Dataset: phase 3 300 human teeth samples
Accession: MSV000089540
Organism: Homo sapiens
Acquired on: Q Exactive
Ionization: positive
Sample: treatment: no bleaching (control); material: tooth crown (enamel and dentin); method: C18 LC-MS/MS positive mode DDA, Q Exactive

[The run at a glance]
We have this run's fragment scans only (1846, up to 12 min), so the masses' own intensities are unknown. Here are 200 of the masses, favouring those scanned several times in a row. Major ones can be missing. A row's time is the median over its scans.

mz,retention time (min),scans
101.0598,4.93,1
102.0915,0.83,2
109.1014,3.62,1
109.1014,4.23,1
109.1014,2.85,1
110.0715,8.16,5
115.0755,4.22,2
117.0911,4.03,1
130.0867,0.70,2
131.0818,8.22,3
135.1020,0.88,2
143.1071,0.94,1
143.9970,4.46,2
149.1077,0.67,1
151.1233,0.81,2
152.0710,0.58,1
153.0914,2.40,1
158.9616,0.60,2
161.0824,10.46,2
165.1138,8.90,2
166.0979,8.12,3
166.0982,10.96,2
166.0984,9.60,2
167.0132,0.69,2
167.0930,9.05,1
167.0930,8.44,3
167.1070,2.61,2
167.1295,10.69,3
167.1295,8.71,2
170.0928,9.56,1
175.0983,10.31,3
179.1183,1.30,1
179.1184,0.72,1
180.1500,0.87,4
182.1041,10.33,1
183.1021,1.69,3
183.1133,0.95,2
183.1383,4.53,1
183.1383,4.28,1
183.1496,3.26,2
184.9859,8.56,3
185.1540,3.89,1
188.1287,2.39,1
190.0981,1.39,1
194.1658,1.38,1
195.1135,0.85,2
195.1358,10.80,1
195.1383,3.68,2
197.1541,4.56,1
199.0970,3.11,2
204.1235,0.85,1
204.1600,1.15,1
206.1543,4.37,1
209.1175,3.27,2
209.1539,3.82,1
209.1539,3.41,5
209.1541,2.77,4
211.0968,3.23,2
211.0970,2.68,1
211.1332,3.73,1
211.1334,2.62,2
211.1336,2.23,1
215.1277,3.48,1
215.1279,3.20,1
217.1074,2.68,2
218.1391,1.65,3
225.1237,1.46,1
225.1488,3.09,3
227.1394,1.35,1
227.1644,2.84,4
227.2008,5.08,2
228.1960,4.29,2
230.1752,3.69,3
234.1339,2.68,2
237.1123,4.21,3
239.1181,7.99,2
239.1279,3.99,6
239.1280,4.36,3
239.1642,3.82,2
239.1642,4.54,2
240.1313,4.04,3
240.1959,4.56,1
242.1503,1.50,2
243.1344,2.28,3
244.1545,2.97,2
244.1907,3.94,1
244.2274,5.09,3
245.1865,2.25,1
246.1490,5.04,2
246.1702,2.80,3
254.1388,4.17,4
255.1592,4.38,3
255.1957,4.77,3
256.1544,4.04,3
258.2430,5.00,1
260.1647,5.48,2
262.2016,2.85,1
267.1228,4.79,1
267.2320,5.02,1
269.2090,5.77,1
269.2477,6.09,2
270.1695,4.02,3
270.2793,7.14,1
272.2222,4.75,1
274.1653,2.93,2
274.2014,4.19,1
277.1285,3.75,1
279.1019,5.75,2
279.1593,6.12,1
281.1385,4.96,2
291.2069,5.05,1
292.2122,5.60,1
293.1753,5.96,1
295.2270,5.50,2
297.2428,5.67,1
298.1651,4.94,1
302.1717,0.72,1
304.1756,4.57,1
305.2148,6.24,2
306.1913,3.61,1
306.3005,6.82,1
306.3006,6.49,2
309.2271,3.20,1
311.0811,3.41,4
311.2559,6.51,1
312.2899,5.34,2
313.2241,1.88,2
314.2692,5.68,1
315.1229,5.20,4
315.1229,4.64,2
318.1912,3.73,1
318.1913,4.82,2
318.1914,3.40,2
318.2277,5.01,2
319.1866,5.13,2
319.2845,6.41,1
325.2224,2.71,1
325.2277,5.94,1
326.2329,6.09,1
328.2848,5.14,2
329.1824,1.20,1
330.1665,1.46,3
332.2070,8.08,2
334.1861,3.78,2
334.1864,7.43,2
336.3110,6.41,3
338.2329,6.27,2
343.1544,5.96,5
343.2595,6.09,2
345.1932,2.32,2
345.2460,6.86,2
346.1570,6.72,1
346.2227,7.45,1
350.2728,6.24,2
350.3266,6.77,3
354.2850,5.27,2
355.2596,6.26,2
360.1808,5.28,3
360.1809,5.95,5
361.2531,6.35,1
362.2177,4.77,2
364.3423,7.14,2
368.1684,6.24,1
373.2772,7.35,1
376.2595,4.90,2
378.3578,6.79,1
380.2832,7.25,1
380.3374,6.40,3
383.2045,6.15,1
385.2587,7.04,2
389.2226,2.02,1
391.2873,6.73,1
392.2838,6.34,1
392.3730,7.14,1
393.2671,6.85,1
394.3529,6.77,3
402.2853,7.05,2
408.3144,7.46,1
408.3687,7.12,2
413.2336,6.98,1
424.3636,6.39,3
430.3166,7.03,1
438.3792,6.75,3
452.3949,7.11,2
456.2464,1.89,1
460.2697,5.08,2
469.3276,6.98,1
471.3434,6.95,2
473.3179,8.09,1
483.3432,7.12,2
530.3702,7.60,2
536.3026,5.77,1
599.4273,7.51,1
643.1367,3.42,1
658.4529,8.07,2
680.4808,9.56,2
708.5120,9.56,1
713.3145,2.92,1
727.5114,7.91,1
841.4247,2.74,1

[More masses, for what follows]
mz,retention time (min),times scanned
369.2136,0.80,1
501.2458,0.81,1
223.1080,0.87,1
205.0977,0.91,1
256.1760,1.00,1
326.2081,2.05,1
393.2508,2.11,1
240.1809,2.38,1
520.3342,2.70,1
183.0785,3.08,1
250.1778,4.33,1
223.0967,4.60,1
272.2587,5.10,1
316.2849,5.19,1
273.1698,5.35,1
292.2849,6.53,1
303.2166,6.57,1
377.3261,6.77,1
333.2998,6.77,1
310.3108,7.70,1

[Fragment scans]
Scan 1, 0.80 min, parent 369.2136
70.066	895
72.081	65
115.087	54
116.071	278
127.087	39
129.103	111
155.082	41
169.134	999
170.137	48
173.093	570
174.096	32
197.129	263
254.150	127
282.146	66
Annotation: [M+H]+ of C17H28N4O5; probably Pro-Val-Gly-Pro, CC(C)C(NC(=O)C1CCCN1)C(=O)NCC(=O)N1CCCC1C(=O)O or a near isomer. (p = 0.73). Class: Polypeptides.
Fragment ions:
  70.066 C4H8N+
  72.081 C4H10N+
  115.087 C5H11N2O+
  116.071 C5H10NO2+
  129.103 C6H13N2O+
  155.082 C7H11N2O2+
  169.134 C9H17N2O+
  173.093 C7H13N2O3+
  197.129 C10H17N2O2+
  254.150 C12H20N3O3+
  282.146 C13H20N3O4+

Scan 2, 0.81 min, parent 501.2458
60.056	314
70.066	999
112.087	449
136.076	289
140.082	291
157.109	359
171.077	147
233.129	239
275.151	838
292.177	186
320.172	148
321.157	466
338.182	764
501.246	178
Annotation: [M+H]+ of C24H32N6O6; a weak lead is Arg-Tyr-Tyr, NC(N)=NCCCC(N)C(=O)NC(Cc1ccc(O)cc1)C(=O)NC(Cc1ccc(O)cc1)C(=O)O or something close to it. (p = 0.53).
Fragment ions:
  70.066 C4H8N+
  112.087 C5H10N3+
  136.076 C8H10NO+
  140.082 C6H10N3O+
  157.109 C6H13N4O+
  171.077 C7H11N2O3+
  233.129 C13H17N2O2+
  320.172 C15H22N5O3+
  321.157 C15H21N4O4+
  338.182 C15H24N5O4+
  501.246 C24H33N6O6+ (precursor)

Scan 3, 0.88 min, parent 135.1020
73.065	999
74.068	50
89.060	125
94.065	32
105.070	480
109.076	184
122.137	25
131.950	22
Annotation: Likely 2-(2-Ethoxyethoxy)ethanol, CCOCCOCCO (C6H14O3, [M+H]+). (p = 0.76).
Chance of each structure for C6H14O3 [M+H]+:
  2-(2-Ethoxyethoxy)ethanol, CCOCCOCCO, p=76%
  something else, p=24%
Fragment ions:
  73.065 C4H9O+ (*CCOCC)
  89.060 C4H9O2+

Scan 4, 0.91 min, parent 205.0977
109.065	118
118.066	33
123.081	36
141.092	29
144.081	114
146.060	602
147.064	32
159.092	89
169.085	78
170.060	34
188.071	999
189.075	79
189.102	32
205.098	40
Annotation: Putatively Tryptophan (C11H12N2O2, [M+H]+): NC(Cc1c[nH]c2ccccc12)C(=O)O The isomer O=C(O)CNCc1c[nH]c2ccccc12 fits about as well.
Fragment ions:
  118.066 C8H8N+
  144.081 C10H10N+
  146.060 C9H8NO+
  159.092 C10H11N2+
  170.060 C11H8NO+
  188.071 C11H10NO2+
  205.098 C11H13N2O2+ (precursor)

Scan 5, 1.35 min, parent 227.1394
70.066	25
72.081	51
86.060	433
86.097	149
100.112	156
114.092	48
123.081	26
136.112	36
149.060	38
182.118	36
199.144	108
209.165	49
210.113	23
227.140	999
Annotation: Level 3: C11H18N2O3 | [M+H]+ | cyclo(L-Leu-L-4-Hyp) or isomer | CC(C)CC1NC(=O)C2CC(O)CN2C1=O.
Fragment ions:
  86.060 C4H8NO+
  86.097 C5H12N+
  114.092 C6H12NO+
  136.112 C9H14N+
  199.144 C10H19N2O2+
  227.140 C11H19N2O3+ (precursor)

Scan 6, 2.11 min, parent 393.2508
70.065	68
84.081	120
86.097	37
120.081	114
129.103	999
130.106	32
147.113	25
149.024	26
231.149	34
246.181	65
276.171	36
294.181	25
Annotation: [M+H]+ of C20H32N4O4; probably Phe-Lys-Val, CC(C)C(NC(=O)C(CCCCN)NC(=O)C(N)Cc1ccccc1)C(=O)O or a near isomer. (p = 0.71).
Fragment ions:
  70.065 C4H8N+
  84.081 C5H10N+
  120.081 C8H10N+
  129.103 C6H13N2O+
  246.181 C11H24N3O3+

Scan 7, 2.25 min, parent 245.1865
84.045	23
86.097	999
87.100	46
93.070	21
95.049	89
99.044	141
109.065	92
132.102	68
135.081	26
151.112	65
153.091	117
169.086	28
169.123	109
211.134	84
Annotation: [M+H]+ of C12H24N2O3; a weak lead is Leucylleucine, CC(C)CC(N)C(=O)NC(CC(C)C)C(=O)O or something close to it. (p = 0.50). Class: Carboxylic acids and derivatives.
Fragment ions:
  86.097 C5H12N+
  95.049 C6H7O+
  99.044 C5H7O2+
  109.065 C7H9O+
  132.102 C6H14NO2+
  151.112 C10H15O+
  153.091 C9H13O2+
  169.123 C10H17O2+

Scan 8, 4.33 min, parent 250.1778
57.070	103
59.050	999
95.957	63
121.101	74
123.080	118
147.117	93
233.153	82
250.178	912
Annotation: [M+Na]+ of C13H25NO2; a weak lead is 13-aminotridec-8-enoic acid, NCCCCC=CCCCCCCC(=O)O or something close to it. This ion alone may not settle the call. (p = 0.62).
Fragment ions:
  57.070 C4H9+
  59.050 C3H7O+
  121.101 C9H13+
  123.080 C8H11O+
  147.117 C11H15+
  250.178 C13H25NNaO2+ (precursor)

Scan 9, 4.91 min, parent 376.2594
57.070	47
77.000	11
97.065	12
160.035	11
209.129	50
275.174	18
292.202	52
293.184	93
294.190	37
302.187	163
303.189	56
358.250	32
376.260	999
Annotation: Likely CC(C)(C)C(=O)Nc1cc(NC(=O)C(C)(C)C)cc(NC(=O)C(C)(C)C)c1 (C21H33N3O3, [M+H]+). (p = 0.76).
Chance of each structure for C21H33N3O3 [M+H]+:
  CC(C)(C)C(=O)Nc1cc(NC(=O)C(C)(C)C)cc(NC(=O)C(C)(C)C)c1, p=76%
  something else, p=24%
Fragment ions:
  57.070 C4H9+ (*C(C)(C)C)
  97.065 C6H9O+
  209.129 C11H17N2O2+
  292.202 C16H26N3O2+ (*Nc1cc(NC(=O)C(C)(C)C)cc(NC(=O)C(C)(C)C)c1)
  302.187 C17H24N3O2+
  358.250 C21H32N3O2+
  376.260 C21H34N3O3+ (precursor)

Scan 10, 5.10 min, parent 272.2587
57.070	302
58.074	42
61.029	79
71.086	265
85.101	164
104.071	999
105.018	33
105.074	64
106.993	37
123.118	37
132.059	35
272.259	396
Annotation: [M+H]+ of C16H33NO2; probably 2-(Dodecyldimethylammonio)acetate, CCCCCCCCCCCC[N+](C)(C)CC(=O)[O-] or a near isomer. (p = 0.79).
Fragment ions:
  57.070 C4H9+
  61.029 C2H5O2+
  71.086 C5H11+
  85.101 C6H13+
  104.071 C4H10NO2+
  272.259 C16H34NO2+ (precursor)

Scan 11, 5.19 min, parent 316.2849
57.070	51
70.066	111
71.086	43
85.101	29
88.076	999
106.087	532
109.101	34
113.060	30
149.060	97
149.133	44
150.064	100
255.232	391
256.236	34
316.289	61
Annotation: [M+H]+ of C18H37NO3; probably N,N-bis(2-hydroxyethyl)tetradecanamide, CCCCCCCCCCCCCC(=O)N(CCO)CCO or a near isomer. (p = 0.71).
Fragment ions:
  57.070 C4H9+
  70.066 C4H8N+
  71.086 C5H11+
  88.076 C4H10NO+
  106.087 C4H12NO2+
  149.133 C11H17+
  255.232 C16H31O2+
  316.289 C18H38NO3+ (precursor)

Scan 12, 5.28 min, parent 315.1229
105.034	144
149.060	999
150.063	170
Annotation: Likely Diethylene glycol dibenzoate, O=C(OCCOCCOC(=O)c1ccccc1)c1ccccc1 (C18H18O5, [M+H]+). (p = 0.84).
Chance of each structure for C18H18O5 [M+H]+:
  Diethylene glycol dibenzoate, O=C(OCCOCCOC(=O)c1ccccc1)c1ccccc1, p=84%
  something else, p=16%
Fragment ions:
  105.034 C7H5O+ benzoyl
  149.060 C9H9O2+ (*CCOC(=O)c1ccccc1)

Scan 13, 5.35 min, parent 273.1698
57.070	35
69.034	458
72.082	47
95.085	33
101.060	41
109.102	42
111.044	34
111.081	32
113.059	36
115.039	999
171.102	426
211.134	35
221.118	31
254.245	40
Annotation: Tentatively dibutyl oxolane-2,5-dicarboxylate, CCCCOC(=O)C1CCC(C(=O)OCCCC)O1 (C14H24O5, [M+H]+). (p = 0.53).
Chance of each structure for C14H24O5 [M+H]+:
  dibutyl oxolane-2,5-dicarboxylate, CCCCOC(=O)C1CCC(C(=O)OCCCC)O1, p=53%
  bis(2-methylpropyl) oxolane-2,5-dicarboxylate, CC(C)COC(=O)C1CCC(C(=O)OCC(C)C)O1, p=6%
  something else, p=41%
Fragment ions:
  69.034 C4H5O+
  101.060 C5H9O2+
  109.102 C8H13+
  115.039 C5H7O3+
  171.102 C9H15O3+

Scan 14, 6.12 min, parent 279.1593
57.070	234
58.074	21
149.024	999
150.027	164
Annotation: [M+H]+ of C16H22O4; a weak lead is Dibutyl phthalate, CCCCOC(=O)c1ccccc1C(=O)OCCCC or something close to it. (p = 0.55).
Fragment ions:
  57.070 C4H9+
  149.024 C8H5O3+

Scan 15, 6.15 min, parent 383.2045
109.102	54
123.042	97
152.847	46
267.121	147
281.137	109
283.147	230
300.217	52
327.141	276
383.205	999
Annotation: Tentatively Tributyl citrate, CCCCOC(=O)CC(O)(CC(=O)OCCCC)C(=O)OCCCC (C18H32O7, [M+Na]+). (p = 0.67).
Chance of each structure for C18H32O7 [M+Na]+:
  Tributyl citrate, CCCCOC(=O)CC(O)(CC(=O)OCCCC)C(=O)OCCCC, p=67%
  tris(2-methylpropyl) 2-hydroxypropane-1,2,3-tricarboxylate, CC(C)COC(=O)CC(O)(CC(=O)OCC(C)C)C(=O)OCC(C)C, p=14%
  dibutyl 2-(1-butylperoxyethenyl)-2-hydroxybutanedioate, C=C(OOCCCC)C(O)(CC(=O)OCCCC)C(=O)OCCCC, p=6%
  something else, p=13%
Fragment ions:
  109.102 C8H13+
  123.042 C5H8NaO2+
  267.121 C12H20NaO5+
  281.137 C13H22NaO5+
  327.141 C14H24NaO7+
  383.205 C18H32NaO7+ (precursor)

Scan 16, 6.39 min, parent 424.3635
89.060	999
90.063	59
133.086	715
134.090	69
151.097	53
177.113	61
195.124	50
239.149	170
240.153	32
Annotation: [M+NH4]+ of C22H46O6; probably Laureth-5, CCCCCCCCCCCCOCCOCCOCCOCCOCCO or a near isomer. (p = 0.78).
Chance of each structure for C22H46O6 [M+NH4]+:
  Laureth-5, CCCCCCCCCCCCOCCOCCOCCOCCOCCO, p=49%
  CCCCCCCCCCC(C)OCCOCCOCCOCCOCCO, p=17%
  CCCCCCCCCC(CC)OCCOCCOCCOCCOCCO, p=9%
  CCCCCCCC(CCCC)OCCOCCOCCOCCOCCO, p=4%
  something else, p=21%
Fragment ions:
  151.097 C6H15O4+
  195.124 C8H19O5+
  239.149 C10H23O6+

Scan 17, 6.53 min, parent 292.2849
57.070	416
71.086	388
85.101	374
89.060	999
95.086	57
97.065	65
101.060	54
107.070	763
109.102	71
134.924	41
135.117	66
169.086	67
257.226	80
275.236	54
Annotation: [M+NH4]+ of C16H34O3; a weak lead is 2-(2-dodecoxyethoxy)ethanol, CCCCCCCCCCCCOCCOCCO or something close to it. (p = 0.56).
Fragment ions:
  57.070 C4H9+
  71.086 C5H11+
  85.101 C6H13+
  95.086 C7H11+
  97.065 C6H9O+
  101.060 C5H9O2+
  107.070 C4H11O3+
  109.102 C8H13+
  135.117 C10H15+

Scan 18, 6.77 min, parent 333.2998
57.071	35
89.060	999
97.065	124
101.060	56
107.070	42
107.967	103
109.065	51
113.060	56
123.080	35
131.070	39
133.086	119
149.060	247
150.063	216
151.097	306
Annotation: [M+H]+ of C19H40O4; a weak lead is 2-[2-(2-tridecoxyethoxy)ethoxy]ethanol, CCCCCCCCCCCCCOCCOCCOCCO or something close to it. (p = 0.66).
Fragment ions:
  97.065 C6H9O+
  101.060 C5H9O2+
  107.070 C4H11O3+
  109.065 C7H9O+
  113.060 C6H9O2+
  151.097 C6H15O4+

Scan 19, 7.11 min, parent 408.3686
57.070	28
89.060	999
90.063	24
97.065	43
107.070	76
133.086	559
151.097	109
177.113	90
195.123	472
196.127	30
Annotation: [M+NH4]+ of C22H46O5; a weak lead is 2-[2-[2-(2-tetradecoxyethoxy)ethoxy]ethoxy]ethanol, CCCCCCCCCCCCCCOCCOCCOCCOCCO or something close to it. (p = 0.64).
Fragment ions:
  97.065 C6H9O+
  107.070 C4H11O3+
  151.097 C6H15O4+
  195.123 C8H19O5+

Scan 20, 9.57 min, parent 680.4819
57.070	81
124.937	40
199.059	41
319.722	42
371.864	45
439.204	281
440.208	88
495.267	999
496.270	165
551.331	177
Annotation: [M+NH4]+ of C42H63O4P; a weak lead is Tris(2,4-di-tert-butylphenyl)phosphate, CC(C)(C)c1ccc(OP(=O)(Oc2ccc(C(C)(C)C)cc2C(C)(C)C)Oc2ccc(C(C)(C)C)cc2C(C)(C)C)c(C(C)(C)C)c1 or something close to it. (p = 0.61).
Chance of each structure for C42H63O4P [M+NH4]+:
  Tris(2,4-di-tert-butylphenyl)phosphate, CC(C)(C)c1ccc(OP(=O)(Oc2ccc(C(C)(C)C)cc2C(C)(C)C)Oc2ccc(C(C)(C)C)cc2C(C)(C)C)c(C(C)(C)C)c1, p=47%
  tris(3,5-ditert-butylphenyl) phosphate, CC(C)(C)c1cc(OP(=O)(Oc2cc(C(C)(C)C)cc(C(C)(C)C)c2)Oc2cc(C(C)(C)C)cc(C(C)(C)C)c2)cc(C(C)(C)C)c1, p=3%
  something else, p=50%
Fragment ions:
  57.070 C4H9+
  439.204 C26H32O4P+
  495.267 C30H40O4P+
  551.331 C34H48O4P+

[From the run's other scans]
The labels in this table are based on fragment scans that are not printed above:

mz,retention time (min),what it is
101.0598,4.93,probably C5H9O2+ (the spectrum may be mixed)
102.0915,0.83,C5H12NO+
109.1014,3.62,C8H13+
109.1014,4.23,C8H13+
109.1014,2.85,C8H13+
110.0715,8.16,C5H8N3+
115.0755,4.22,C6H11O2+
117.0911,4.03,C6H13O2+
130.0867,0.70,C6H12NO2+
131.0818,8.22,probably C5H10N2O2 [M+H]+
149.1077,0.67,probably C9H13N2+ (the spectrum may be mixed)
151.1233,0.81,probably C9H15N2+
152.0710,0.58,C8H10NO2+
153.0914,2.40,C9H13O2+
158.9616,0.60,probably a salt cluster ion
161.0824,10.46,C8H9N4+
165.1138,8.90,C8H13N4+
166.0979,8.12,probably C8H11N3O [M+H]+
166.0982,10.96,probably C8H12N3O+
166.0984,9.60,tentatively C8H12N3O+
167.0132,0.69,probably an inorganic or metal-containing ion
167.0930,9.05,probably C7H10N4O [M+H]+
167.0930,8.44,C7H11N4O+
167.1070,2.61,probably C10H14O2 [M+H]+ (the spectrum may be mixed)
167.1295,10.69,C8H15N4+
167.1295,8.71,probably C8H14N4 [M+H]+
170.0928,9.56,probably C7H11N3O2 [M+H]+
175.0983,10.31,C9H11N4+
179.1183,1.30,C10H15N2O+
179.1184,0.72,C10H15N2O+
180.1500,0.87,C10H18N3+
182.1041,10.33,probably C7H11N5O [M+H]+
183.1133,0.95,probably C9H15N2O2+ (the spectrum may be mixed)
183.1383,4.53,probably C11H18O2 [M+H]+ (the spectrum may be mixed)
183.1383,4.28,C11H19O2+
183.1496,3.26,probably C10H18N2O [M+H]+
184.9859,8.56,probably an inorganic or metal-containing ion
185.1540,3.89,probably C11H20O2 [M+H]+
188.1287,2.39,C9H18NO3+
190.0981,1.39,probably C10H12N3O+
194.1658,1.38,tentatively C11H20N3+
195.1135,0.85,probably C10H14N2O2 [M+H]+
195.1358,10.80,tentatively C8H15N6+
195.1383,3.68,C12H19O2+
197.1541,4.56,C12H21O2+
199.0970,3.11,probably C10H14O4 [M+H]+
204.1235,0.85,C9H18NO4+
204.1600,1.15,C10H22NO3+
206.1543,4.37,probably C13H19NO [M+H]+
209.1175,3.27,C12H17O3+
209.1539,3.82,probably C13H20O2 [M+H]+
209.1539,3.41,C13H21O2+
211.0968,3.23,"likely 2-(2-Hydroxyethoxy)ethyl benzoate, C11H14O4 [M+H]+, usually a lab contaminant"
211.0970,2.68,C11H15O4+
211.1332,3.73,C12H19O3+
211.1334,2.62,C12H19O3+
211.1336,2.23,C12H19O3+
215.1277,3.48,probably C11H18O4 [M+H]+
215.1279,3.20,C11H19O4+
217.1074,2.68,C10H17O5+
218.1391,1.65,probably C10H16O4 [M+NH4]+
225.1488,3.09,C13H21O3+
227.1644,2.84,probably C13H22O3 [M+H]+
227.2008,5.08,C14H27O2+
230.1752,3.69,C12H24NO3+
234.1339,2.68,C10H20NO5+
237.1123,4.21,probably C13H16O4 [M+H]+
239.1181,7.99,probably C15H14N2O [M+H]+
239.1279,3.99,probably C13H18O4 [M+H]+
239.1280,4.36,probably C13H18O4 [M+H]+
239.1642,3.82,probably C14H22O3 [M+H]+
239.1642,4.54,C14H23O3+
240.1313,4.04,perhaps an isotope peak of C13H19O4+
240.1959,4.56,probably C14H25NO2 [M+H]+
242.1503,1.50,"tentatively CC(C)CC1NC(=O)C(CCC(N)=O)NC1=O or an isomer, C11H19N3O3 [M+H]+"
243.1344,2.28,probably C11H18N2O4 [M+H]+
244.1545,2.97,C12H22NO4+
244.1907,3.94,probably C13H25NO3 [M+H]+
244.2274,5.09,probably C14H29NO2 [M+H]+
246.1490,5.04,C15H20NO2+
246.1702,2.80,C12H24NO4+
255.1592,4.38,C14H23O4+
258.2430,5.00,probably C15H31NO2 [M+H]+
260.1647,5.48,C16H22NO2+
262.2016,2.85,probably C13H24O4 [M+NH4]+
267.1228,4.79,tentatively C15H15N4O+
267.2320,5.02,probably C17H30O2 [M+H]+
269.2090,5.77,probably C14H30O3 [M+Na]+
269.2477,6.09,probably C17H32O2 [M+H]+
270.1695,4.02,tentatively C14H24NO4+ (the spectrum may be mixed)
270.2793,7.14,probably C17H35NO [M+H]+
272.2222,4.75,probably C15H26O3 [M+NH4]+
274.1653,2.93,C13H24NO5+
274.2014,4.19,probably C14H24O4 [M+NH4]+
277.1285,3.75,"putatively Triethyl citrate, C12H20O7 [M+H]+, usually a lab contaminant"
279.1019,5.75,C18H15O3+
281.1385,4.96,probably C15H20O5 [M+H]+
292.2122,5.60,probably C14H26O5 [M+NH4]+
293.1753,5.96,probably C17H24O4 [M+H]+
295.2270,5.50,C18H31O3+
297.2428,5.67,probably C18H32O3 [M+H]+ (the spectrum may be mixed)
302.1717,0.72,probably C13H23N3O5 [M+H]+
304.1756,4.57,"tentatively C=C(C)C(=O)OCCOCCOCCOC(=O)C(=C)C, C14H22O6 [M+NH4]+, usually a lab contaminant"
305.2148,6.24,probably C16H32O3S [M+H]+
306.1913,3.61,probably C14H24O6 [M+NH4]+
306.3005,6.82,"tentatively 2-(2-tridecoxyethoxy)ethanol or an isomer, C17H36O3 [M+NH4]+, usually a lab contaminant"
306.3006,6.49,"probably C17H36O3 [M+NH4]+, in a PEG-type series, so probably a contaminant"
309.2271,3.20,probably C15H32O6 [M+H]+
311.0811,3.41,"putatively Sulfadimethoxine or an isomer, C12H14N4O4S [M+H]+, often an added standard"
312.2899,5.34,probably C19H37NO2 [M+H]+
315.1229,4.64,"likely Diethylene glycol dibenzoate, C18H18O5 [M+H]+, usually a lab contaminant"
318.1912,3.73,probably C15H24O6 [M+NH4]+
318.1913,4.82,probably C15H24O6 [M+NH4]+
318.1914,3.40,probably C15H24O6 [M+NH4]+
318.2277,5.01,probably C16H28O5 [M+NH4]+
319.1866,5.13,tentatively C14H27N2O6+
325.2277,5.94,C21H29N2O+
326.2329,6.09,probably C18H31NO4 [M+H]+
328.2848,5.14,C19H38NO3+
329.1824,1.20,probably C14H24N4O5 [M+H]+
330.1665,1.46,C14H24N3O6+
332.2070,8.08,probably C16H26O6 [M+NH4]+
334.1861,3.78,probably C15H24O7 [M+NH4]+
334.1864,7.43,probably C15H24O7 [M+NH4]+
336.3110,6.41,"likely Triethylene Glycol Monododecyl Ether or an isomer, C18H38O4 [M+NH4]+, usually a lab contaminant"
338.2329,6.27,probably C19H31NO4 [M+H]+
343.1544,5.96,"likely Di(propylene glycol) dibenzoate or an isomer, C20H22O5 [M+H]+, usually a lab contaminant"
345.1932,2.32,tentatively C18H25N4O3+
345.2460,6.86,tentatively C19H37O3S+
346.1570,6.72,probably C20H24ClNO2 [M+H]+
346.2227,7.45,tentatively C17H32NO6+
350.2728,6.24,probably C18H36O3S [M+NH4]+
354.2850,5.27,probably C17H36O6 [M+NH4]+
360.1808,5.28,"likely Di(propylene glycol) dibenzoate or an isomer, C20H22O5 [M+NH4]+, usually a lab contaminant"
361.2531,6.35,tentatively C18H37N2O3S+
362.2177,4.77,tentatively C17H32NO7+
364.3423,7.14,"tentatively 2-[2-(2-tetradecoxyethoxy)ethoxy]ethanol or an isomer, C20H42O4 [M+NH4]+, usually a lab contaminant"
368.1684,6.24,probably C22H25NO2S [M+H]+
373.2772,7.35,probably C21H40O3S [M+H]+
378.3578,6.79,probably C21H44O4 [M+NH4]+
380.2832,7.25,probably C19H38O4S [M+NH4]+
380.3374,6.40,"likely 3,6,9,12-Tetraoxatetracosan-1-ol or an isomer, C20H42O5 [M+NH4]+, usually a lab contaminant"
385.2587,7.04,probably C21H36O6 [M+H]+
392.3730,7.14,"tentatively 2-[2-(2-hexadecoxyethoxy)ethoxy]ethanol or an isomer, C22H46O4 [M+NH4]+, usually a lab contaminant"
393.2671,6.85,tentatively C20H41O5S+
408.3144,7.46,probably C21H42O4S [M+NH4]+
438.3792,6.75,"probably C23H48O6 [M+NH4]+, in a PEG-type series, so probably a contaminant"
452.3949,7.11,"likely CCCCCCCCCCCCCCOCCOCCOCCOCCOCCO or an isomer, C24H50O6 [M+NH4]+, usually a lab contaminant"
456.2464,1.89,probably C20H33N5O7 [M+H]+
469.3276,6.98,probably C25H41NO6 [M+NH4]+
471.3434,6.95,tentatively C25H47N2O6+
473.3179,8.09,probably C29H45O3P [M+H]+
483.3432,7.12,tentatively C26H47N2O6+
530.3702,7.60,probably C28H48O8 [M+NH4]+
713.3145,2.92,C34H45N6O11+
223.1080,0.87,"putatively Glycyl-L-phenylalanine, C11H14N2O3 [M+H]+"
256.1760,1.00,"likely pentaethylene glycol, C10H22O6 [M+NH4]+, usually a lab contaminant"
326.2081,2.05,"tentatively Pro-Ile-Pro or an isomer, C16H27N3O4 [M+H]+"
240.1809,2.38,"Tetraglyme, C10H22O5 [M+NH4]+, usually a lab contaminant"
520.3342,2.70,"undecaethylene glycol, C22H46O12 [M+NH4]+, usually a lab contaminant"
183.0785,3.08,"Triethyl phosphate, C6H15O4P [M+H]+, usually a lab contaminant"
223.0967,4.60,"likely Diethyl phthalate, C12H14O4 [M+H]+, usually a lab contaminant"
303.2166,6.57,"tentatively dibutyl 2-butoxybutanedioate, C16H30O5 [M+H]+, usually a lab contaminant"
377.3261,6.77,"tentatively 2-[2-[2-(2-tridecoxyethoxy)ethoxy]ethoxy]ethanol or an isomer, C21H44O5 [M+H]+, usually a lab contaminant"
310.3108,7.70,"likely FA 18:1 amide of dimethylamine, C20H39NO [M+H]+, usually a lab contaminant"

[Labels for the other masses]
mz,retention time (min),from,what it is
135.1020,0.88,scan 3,"likely 2-(2-Ethoxyethoxy)ethanol, C6H14O3 [M+H]+, usually a lab contaminant"
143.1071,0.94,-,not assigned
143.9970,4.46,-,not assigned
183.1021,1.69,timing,probably [M+H-H2O]+ of the molecule that gives 218.1391 (C10H16O4)
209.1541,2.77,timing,probably [M+H-H2O]+ of the molecule that gives 227.1644 (C13H22O3)
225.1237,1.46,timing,probably [M+H-NH3]+ of the molecule that gives 242.1503 (tentatively CC(C)CC1NC(=O)C(CCC(N)=O)NC1=O or an isomer)
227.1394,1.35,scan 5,"tentatively cyclo(L-Leu-L-4-Hyp) or an isomer, C11H18N2O3 [M+H]+"
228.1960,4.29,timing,probably [M+H]+ of the molecule that gives 250.1778 (tentatively 13-aminotridec-8-enoic acid or an isomer)
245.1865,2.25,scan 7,"tentatively Leucylleucine or an isomer, C12H24N2O3 [M+H]+"
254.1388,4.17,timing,probably [M+NH4]+ of the molecule that gives 237.1123 (C13H16O4)
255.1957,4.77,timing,probably [M+H]+ of the molecule that gives 272.2222 (C15H26O3)
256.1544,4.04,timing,probably [M+NH4]+ of the molecule that gives 239.1279 (C13H18O4)
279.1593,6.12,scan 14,"tentatively Dibutyl phthalate or an isomer, C16H22O4 [M+H]+, usually a lab contaminant"
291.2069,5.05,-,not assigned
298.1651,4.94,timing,probably [M+NH4]+ of the molecule that gives 281.1385 (C15H20O5)
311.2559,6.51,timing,"probably [M+Na]+ of the molecule that gives 306.3006 (C17H36O3), in a PEG-type series, so probably a contaminant"
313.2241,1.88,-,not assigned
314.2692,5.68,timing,probably [M+NH4]+ of the molecule that gives 297.2428 (C18H32O3)
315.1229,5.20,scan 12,"likely Diethylene glycol dibenzoate, C18H18O5 [M+H]+, usually a lab contaminant"
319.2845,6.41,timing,"probably [M+H]+ of the molecule that gives 336.3110 (likely Triethylene Glycol Monododecyl Ether or an isomer), usually a lab contaminant"
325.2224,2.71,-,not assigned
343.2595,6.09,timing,probably [M+NH4]+ of the molecule that gives 326.2329 (C18H31NO4)
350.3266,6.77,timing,"probably [M+NH4]+ of the molecule that gives 333.2998 (tentatively 2-[2-(2-tridecoxyethoxy)ethoxy]ethanol or an isomer), usually a lab contaminant"
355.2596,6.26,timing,probably [M+NH4]+ of the molecule that gives 338.2329 (C19H31NO4)
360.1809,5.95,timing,"probably [M+NH4]+ of the molecule that gives 343.1544 (likely Di(propylene glycol) dibenzoate or an isomer), usually a lab contaminant"
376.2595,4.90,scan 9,"likely CC(C)(C)C(=O)Nc1cc(NC(=O)C(C)(C)C)cc(NC(=O)C(C)(C)C)c1, C21H33N3O3 [M+H]+, usually a lab contaminant"
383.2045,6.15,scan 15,"tentatively Tributyl citrate, C18H32O7 [M+Na]+, usually a lab contaminant"
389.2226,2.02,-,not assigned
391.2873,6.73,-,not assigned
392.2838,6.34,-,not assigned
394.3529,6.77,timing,"probably [M+NH4]+ of the molecule that gives 377.3261 (C21H44O5), usually a lab contaminant"
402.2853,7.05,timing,probably [M+NH4]+ of the molecule that gives 385.2587 (C21H36O6)
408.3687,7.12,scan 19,"tentatively 2-[2-[2-(2-tetradecoxyethoxy)ethoxy]ethoxy]ethanol or an isomer, C22H46O5 [M+NH4]+, usually a lab contaminant"
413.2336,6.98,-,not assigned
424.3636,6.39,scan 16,"likely Laureth-5 or an isomer, C22H46O6 [M+NH4]+, usually a lab contaminant"
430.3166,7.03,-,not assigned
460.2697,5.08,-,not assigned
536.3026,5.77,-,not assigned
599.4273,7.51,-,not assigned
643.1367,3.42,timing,"probably [2M+Na]+ of the molecule that gives 311.0811 (putatively Sulfadimethoxine or an isomer), often an added standard"
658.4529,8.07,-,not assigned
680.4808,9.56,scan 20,"tentatively Tris(2,4-di-tert-butylphenyl)phosphate or an isomer, C42H63O4P [M+NH4]+, usually a lab contaminant"
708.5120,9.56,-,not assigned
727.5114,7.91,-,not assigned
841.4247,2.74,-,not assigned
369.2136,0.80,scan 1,"likely Pro-Val-Gly-Pro or an isomer, C17H28N4O5 [M+H]+"
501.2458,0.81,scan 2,"tentatively Arg-Tyr-Tyr or an isomer, C24H32N6O6 [M+H]+"
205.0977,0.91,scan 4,"putatively Tryptophan or an isomer, C11H12N2O2 [M+H]+"
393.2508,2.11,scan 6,"likely Phe-Lys-Val or an isomer, C20H32N4O4 [M+H]+"
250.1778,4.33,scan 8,"tentatively 13-aminotridec-8-enoic acid or an isomer, C13H25NO2 [M+Na]+"
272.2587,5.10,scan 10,"likely 2-(Dodecyldimethylammonio)acetate or an isomer, C16H33NO2 [M+H]+, usually a lab contaminant"
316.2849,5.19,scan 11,"likely N,N-bis(2-hydroxyethyl)tetradecanamide or an isomer, C18H37NO3 [M+H]+, usually a lab contaminant"
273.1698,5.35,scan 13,"tentatively dibutyl oxolane-2,5-dicarboxylate, C14H24O5 [M+H]+"
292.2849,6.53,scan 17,"tentatively 2-(2-dodecoxyethoxy)ethanol or an isomer, C16H34O3 [M+NH4]+, usually a lab contaminant"
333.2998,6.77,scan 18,"tentatively 2-[2-(2-tridecoxyethoxy)ethoxy]ethanol or an isomer, C19H40O4 [M+H]+, usually a lab contaminant"

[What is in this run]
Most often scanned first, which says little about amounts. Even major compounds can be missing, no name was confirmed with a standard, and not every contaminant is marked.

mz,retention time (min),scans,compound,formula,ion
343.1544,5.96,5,"likely Di(propylene glycol) dibenzoate or an isomer, usually a lab contaminant",C20H22O5,[M+H]+
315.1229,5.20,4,"likely Diethylene glycol dibenzoate, usually a lab contaminant",C18H18O5,[M+H]+
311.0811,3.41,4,"putatively Sulfadimethoxine or an isomer, often an added standard",C12H14N4O4S,[M+H]+
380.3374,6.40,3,"likely 3,6,9,12-Tetraoxatetracosan-1-ol or an isomer, usually a lab contaminant",C20H42O5,[M+NH4]+
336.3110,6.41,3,"likely Triethylene Glycol Monododecyl Ether or an isomer, usually a lab contaminant",C18H38O4,[M+NH4]+
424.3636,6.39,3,"likely Laureth-5 or an isomer, usually a lab contaminant",C22H46O6,[M+NH4]+
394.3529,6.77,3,"tentatively 2-[2-[2-(2-tridecoxyethoxy)ethoxy]ethoxy]ethanol or an isomer, usually a lab contaminant",C21H44O5,probably [M+NH4]+
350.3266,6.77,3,"tentatively 2-[2-(2-tridecoxyethoxy)ethoxy]ethanol or an isomer, usually a lab contaminant",C19H40O4,probably [M+NH4]+
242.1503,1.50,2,tentatively CC(C)CC1NC(=O)C(CCC(N)=O)NC1=O or an isomer,C11H19N3O3,[M+H]+
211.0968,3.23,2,"likely 2-(2-Hydroxyethoxy)ethyl benzoate, usually a lab contaminant",C11H14O4,[M+H]+
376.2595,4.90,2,"likely CC(C)(C)C(=O)Nc1cc(NC(=O)C(C)(C)C)cc(NC(=O)C(C)(C)C)c1, usually a lab contaminant",C21H33N3O3,[M+H]+
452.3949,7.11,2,"likely CCCCCCCCCCCCCCOCCOCCOCCOCCOCCO or an isomer, usually a lab contaminant",C24H50O6,[M+NH4]+
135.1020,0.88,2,"likely 2-(2-Ethoxyethoxy)ethanol, usually a lab contaminant",C6H14O3,[M+H]+
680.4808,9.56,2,"tentatively Tris(2,4-di-tert-butylphenyl)phosphate or an isomer, usually a lab contaminant",C42H63O4P,[M+NH4]+
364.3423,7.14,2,"tentatively 2-[2-(2-tetradecoxyethoxy)ethoxy]ethanol or an isomer, usually a lab contaminant",C20H42O4,[M+NH4]+
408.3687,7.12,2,"tentatively 2-[2-[2-(2-tetradecoxyethoxy)ethoxy]ethoxy]ethanol or an isomer, usually a lab contaminant",C22H46O5,[M+NH4]+
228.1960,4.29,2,tentatively 13-aminotridec-8-enoic acid or an isomer,C13H25NO2,probably [M+H]+
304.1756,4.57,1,"tentatively C=C(C)C(=O)OCCOCCOCCOC(=O)C(=C)C, usually a lab contaminant",C14H22O6,[M+NH4]+
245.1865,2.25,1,tentatively Leucylleucine or an isomer,C12H24N2O3,[M+H]+
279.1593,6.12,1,"tentatively Dibutyl phthalate or an isomer, usually a lab contaminant",C16H22O4,[M+H]+
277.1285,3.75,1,"putatively Triethyl citrate, usually a lab contaminant",C12H20O7,[M+H]+
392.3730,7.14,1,"tentatively 2-[2-(2-hexadecoxyethoxy)ethoxy]ethanol or an isomer, usually a lab contaminant",C22H46O4,[M+NH4]+
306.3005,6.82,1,"tentatively 2-(2-tridecoxyethoxy)ethanol or an isomer, usually a lab contaminant",C17H36O3,[M+NH4]+
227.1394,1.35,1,tentatively cyclo(L-Leu-L-4-Hyp) or an isomer,C11H18N2O3,[M+H]+
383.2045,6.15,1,"tentatively Tributyl citrate, usually a lab contaminant",C18H32O7,[M+Na]+
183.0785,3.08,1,"Triethyl phosphate, usually a lab contaminant",C6H15O4P,[M+H]+
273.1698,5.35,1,"tentatively dibutyl oxolane-2,5-dicarboxylate",C14H24O5,[M+H]+
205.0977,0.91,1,putatively Tryptophan or an isomer,C11H12N2O2,[M+H]+
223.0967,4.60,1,"likely Diethyl phthalate, usually a lab contaminant",C12H14O4,[M+H]+
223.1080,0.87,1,putatively Glycyl-L-phenylalanine,C11H14N2O3,[M+H]+
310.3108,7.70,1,"likely FA 18:1 amide of dimethylamine, usually a lab contaminant",C20H39NO,[M+H]+
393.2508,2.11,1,likely Phe-Lys-Val or an isomer,C20H32N4O4,[M+H]+
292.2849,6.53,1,"tentatively 2-(2-dodecoxyethoxy)ethanol or an isomer, usually a lab contaminant",C16H34O3,[M+NH4]+
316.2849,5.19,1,"likely N,N-bis(2-hydroxyethyl)tetradecanamide or an isomer, usually a lab contaminant",C18H37NO3,[M+H]+
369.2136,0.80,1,likely Pro-Val-Gly-Pro or an isomer,C17H28N4O5,[M+H]+
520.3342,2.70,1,"undecaethylene glycol, usually a lab contaminant",C22H46O12,[M+NH4]+
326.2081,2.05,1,tentatively Pro-Ile-Pro or an isomer,C16H27N3O4,[M+H]+
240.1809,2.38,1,"Tetraglyme, usually a lab contaminant",C10H22O5,[M+NH4]+
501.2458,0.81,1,tentatively Arg-Tyr-Tyr or an isomer,C24H32N6O6,[M+H]+
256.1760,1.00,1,"likely pentaethylene glycol, usually a lab contaminant",C10H22O6,[M+NH4]+
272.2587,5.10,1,"likely 2-(Dodecyldimethylammonio)acetate or an isomer, usually a lab contaminant",C16H33NO2,[M+H]+
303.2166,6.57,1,"tentatively dibutyl 2-butoxybutanedioate, usually a lab contaminant",C16H30O5,[M+H]+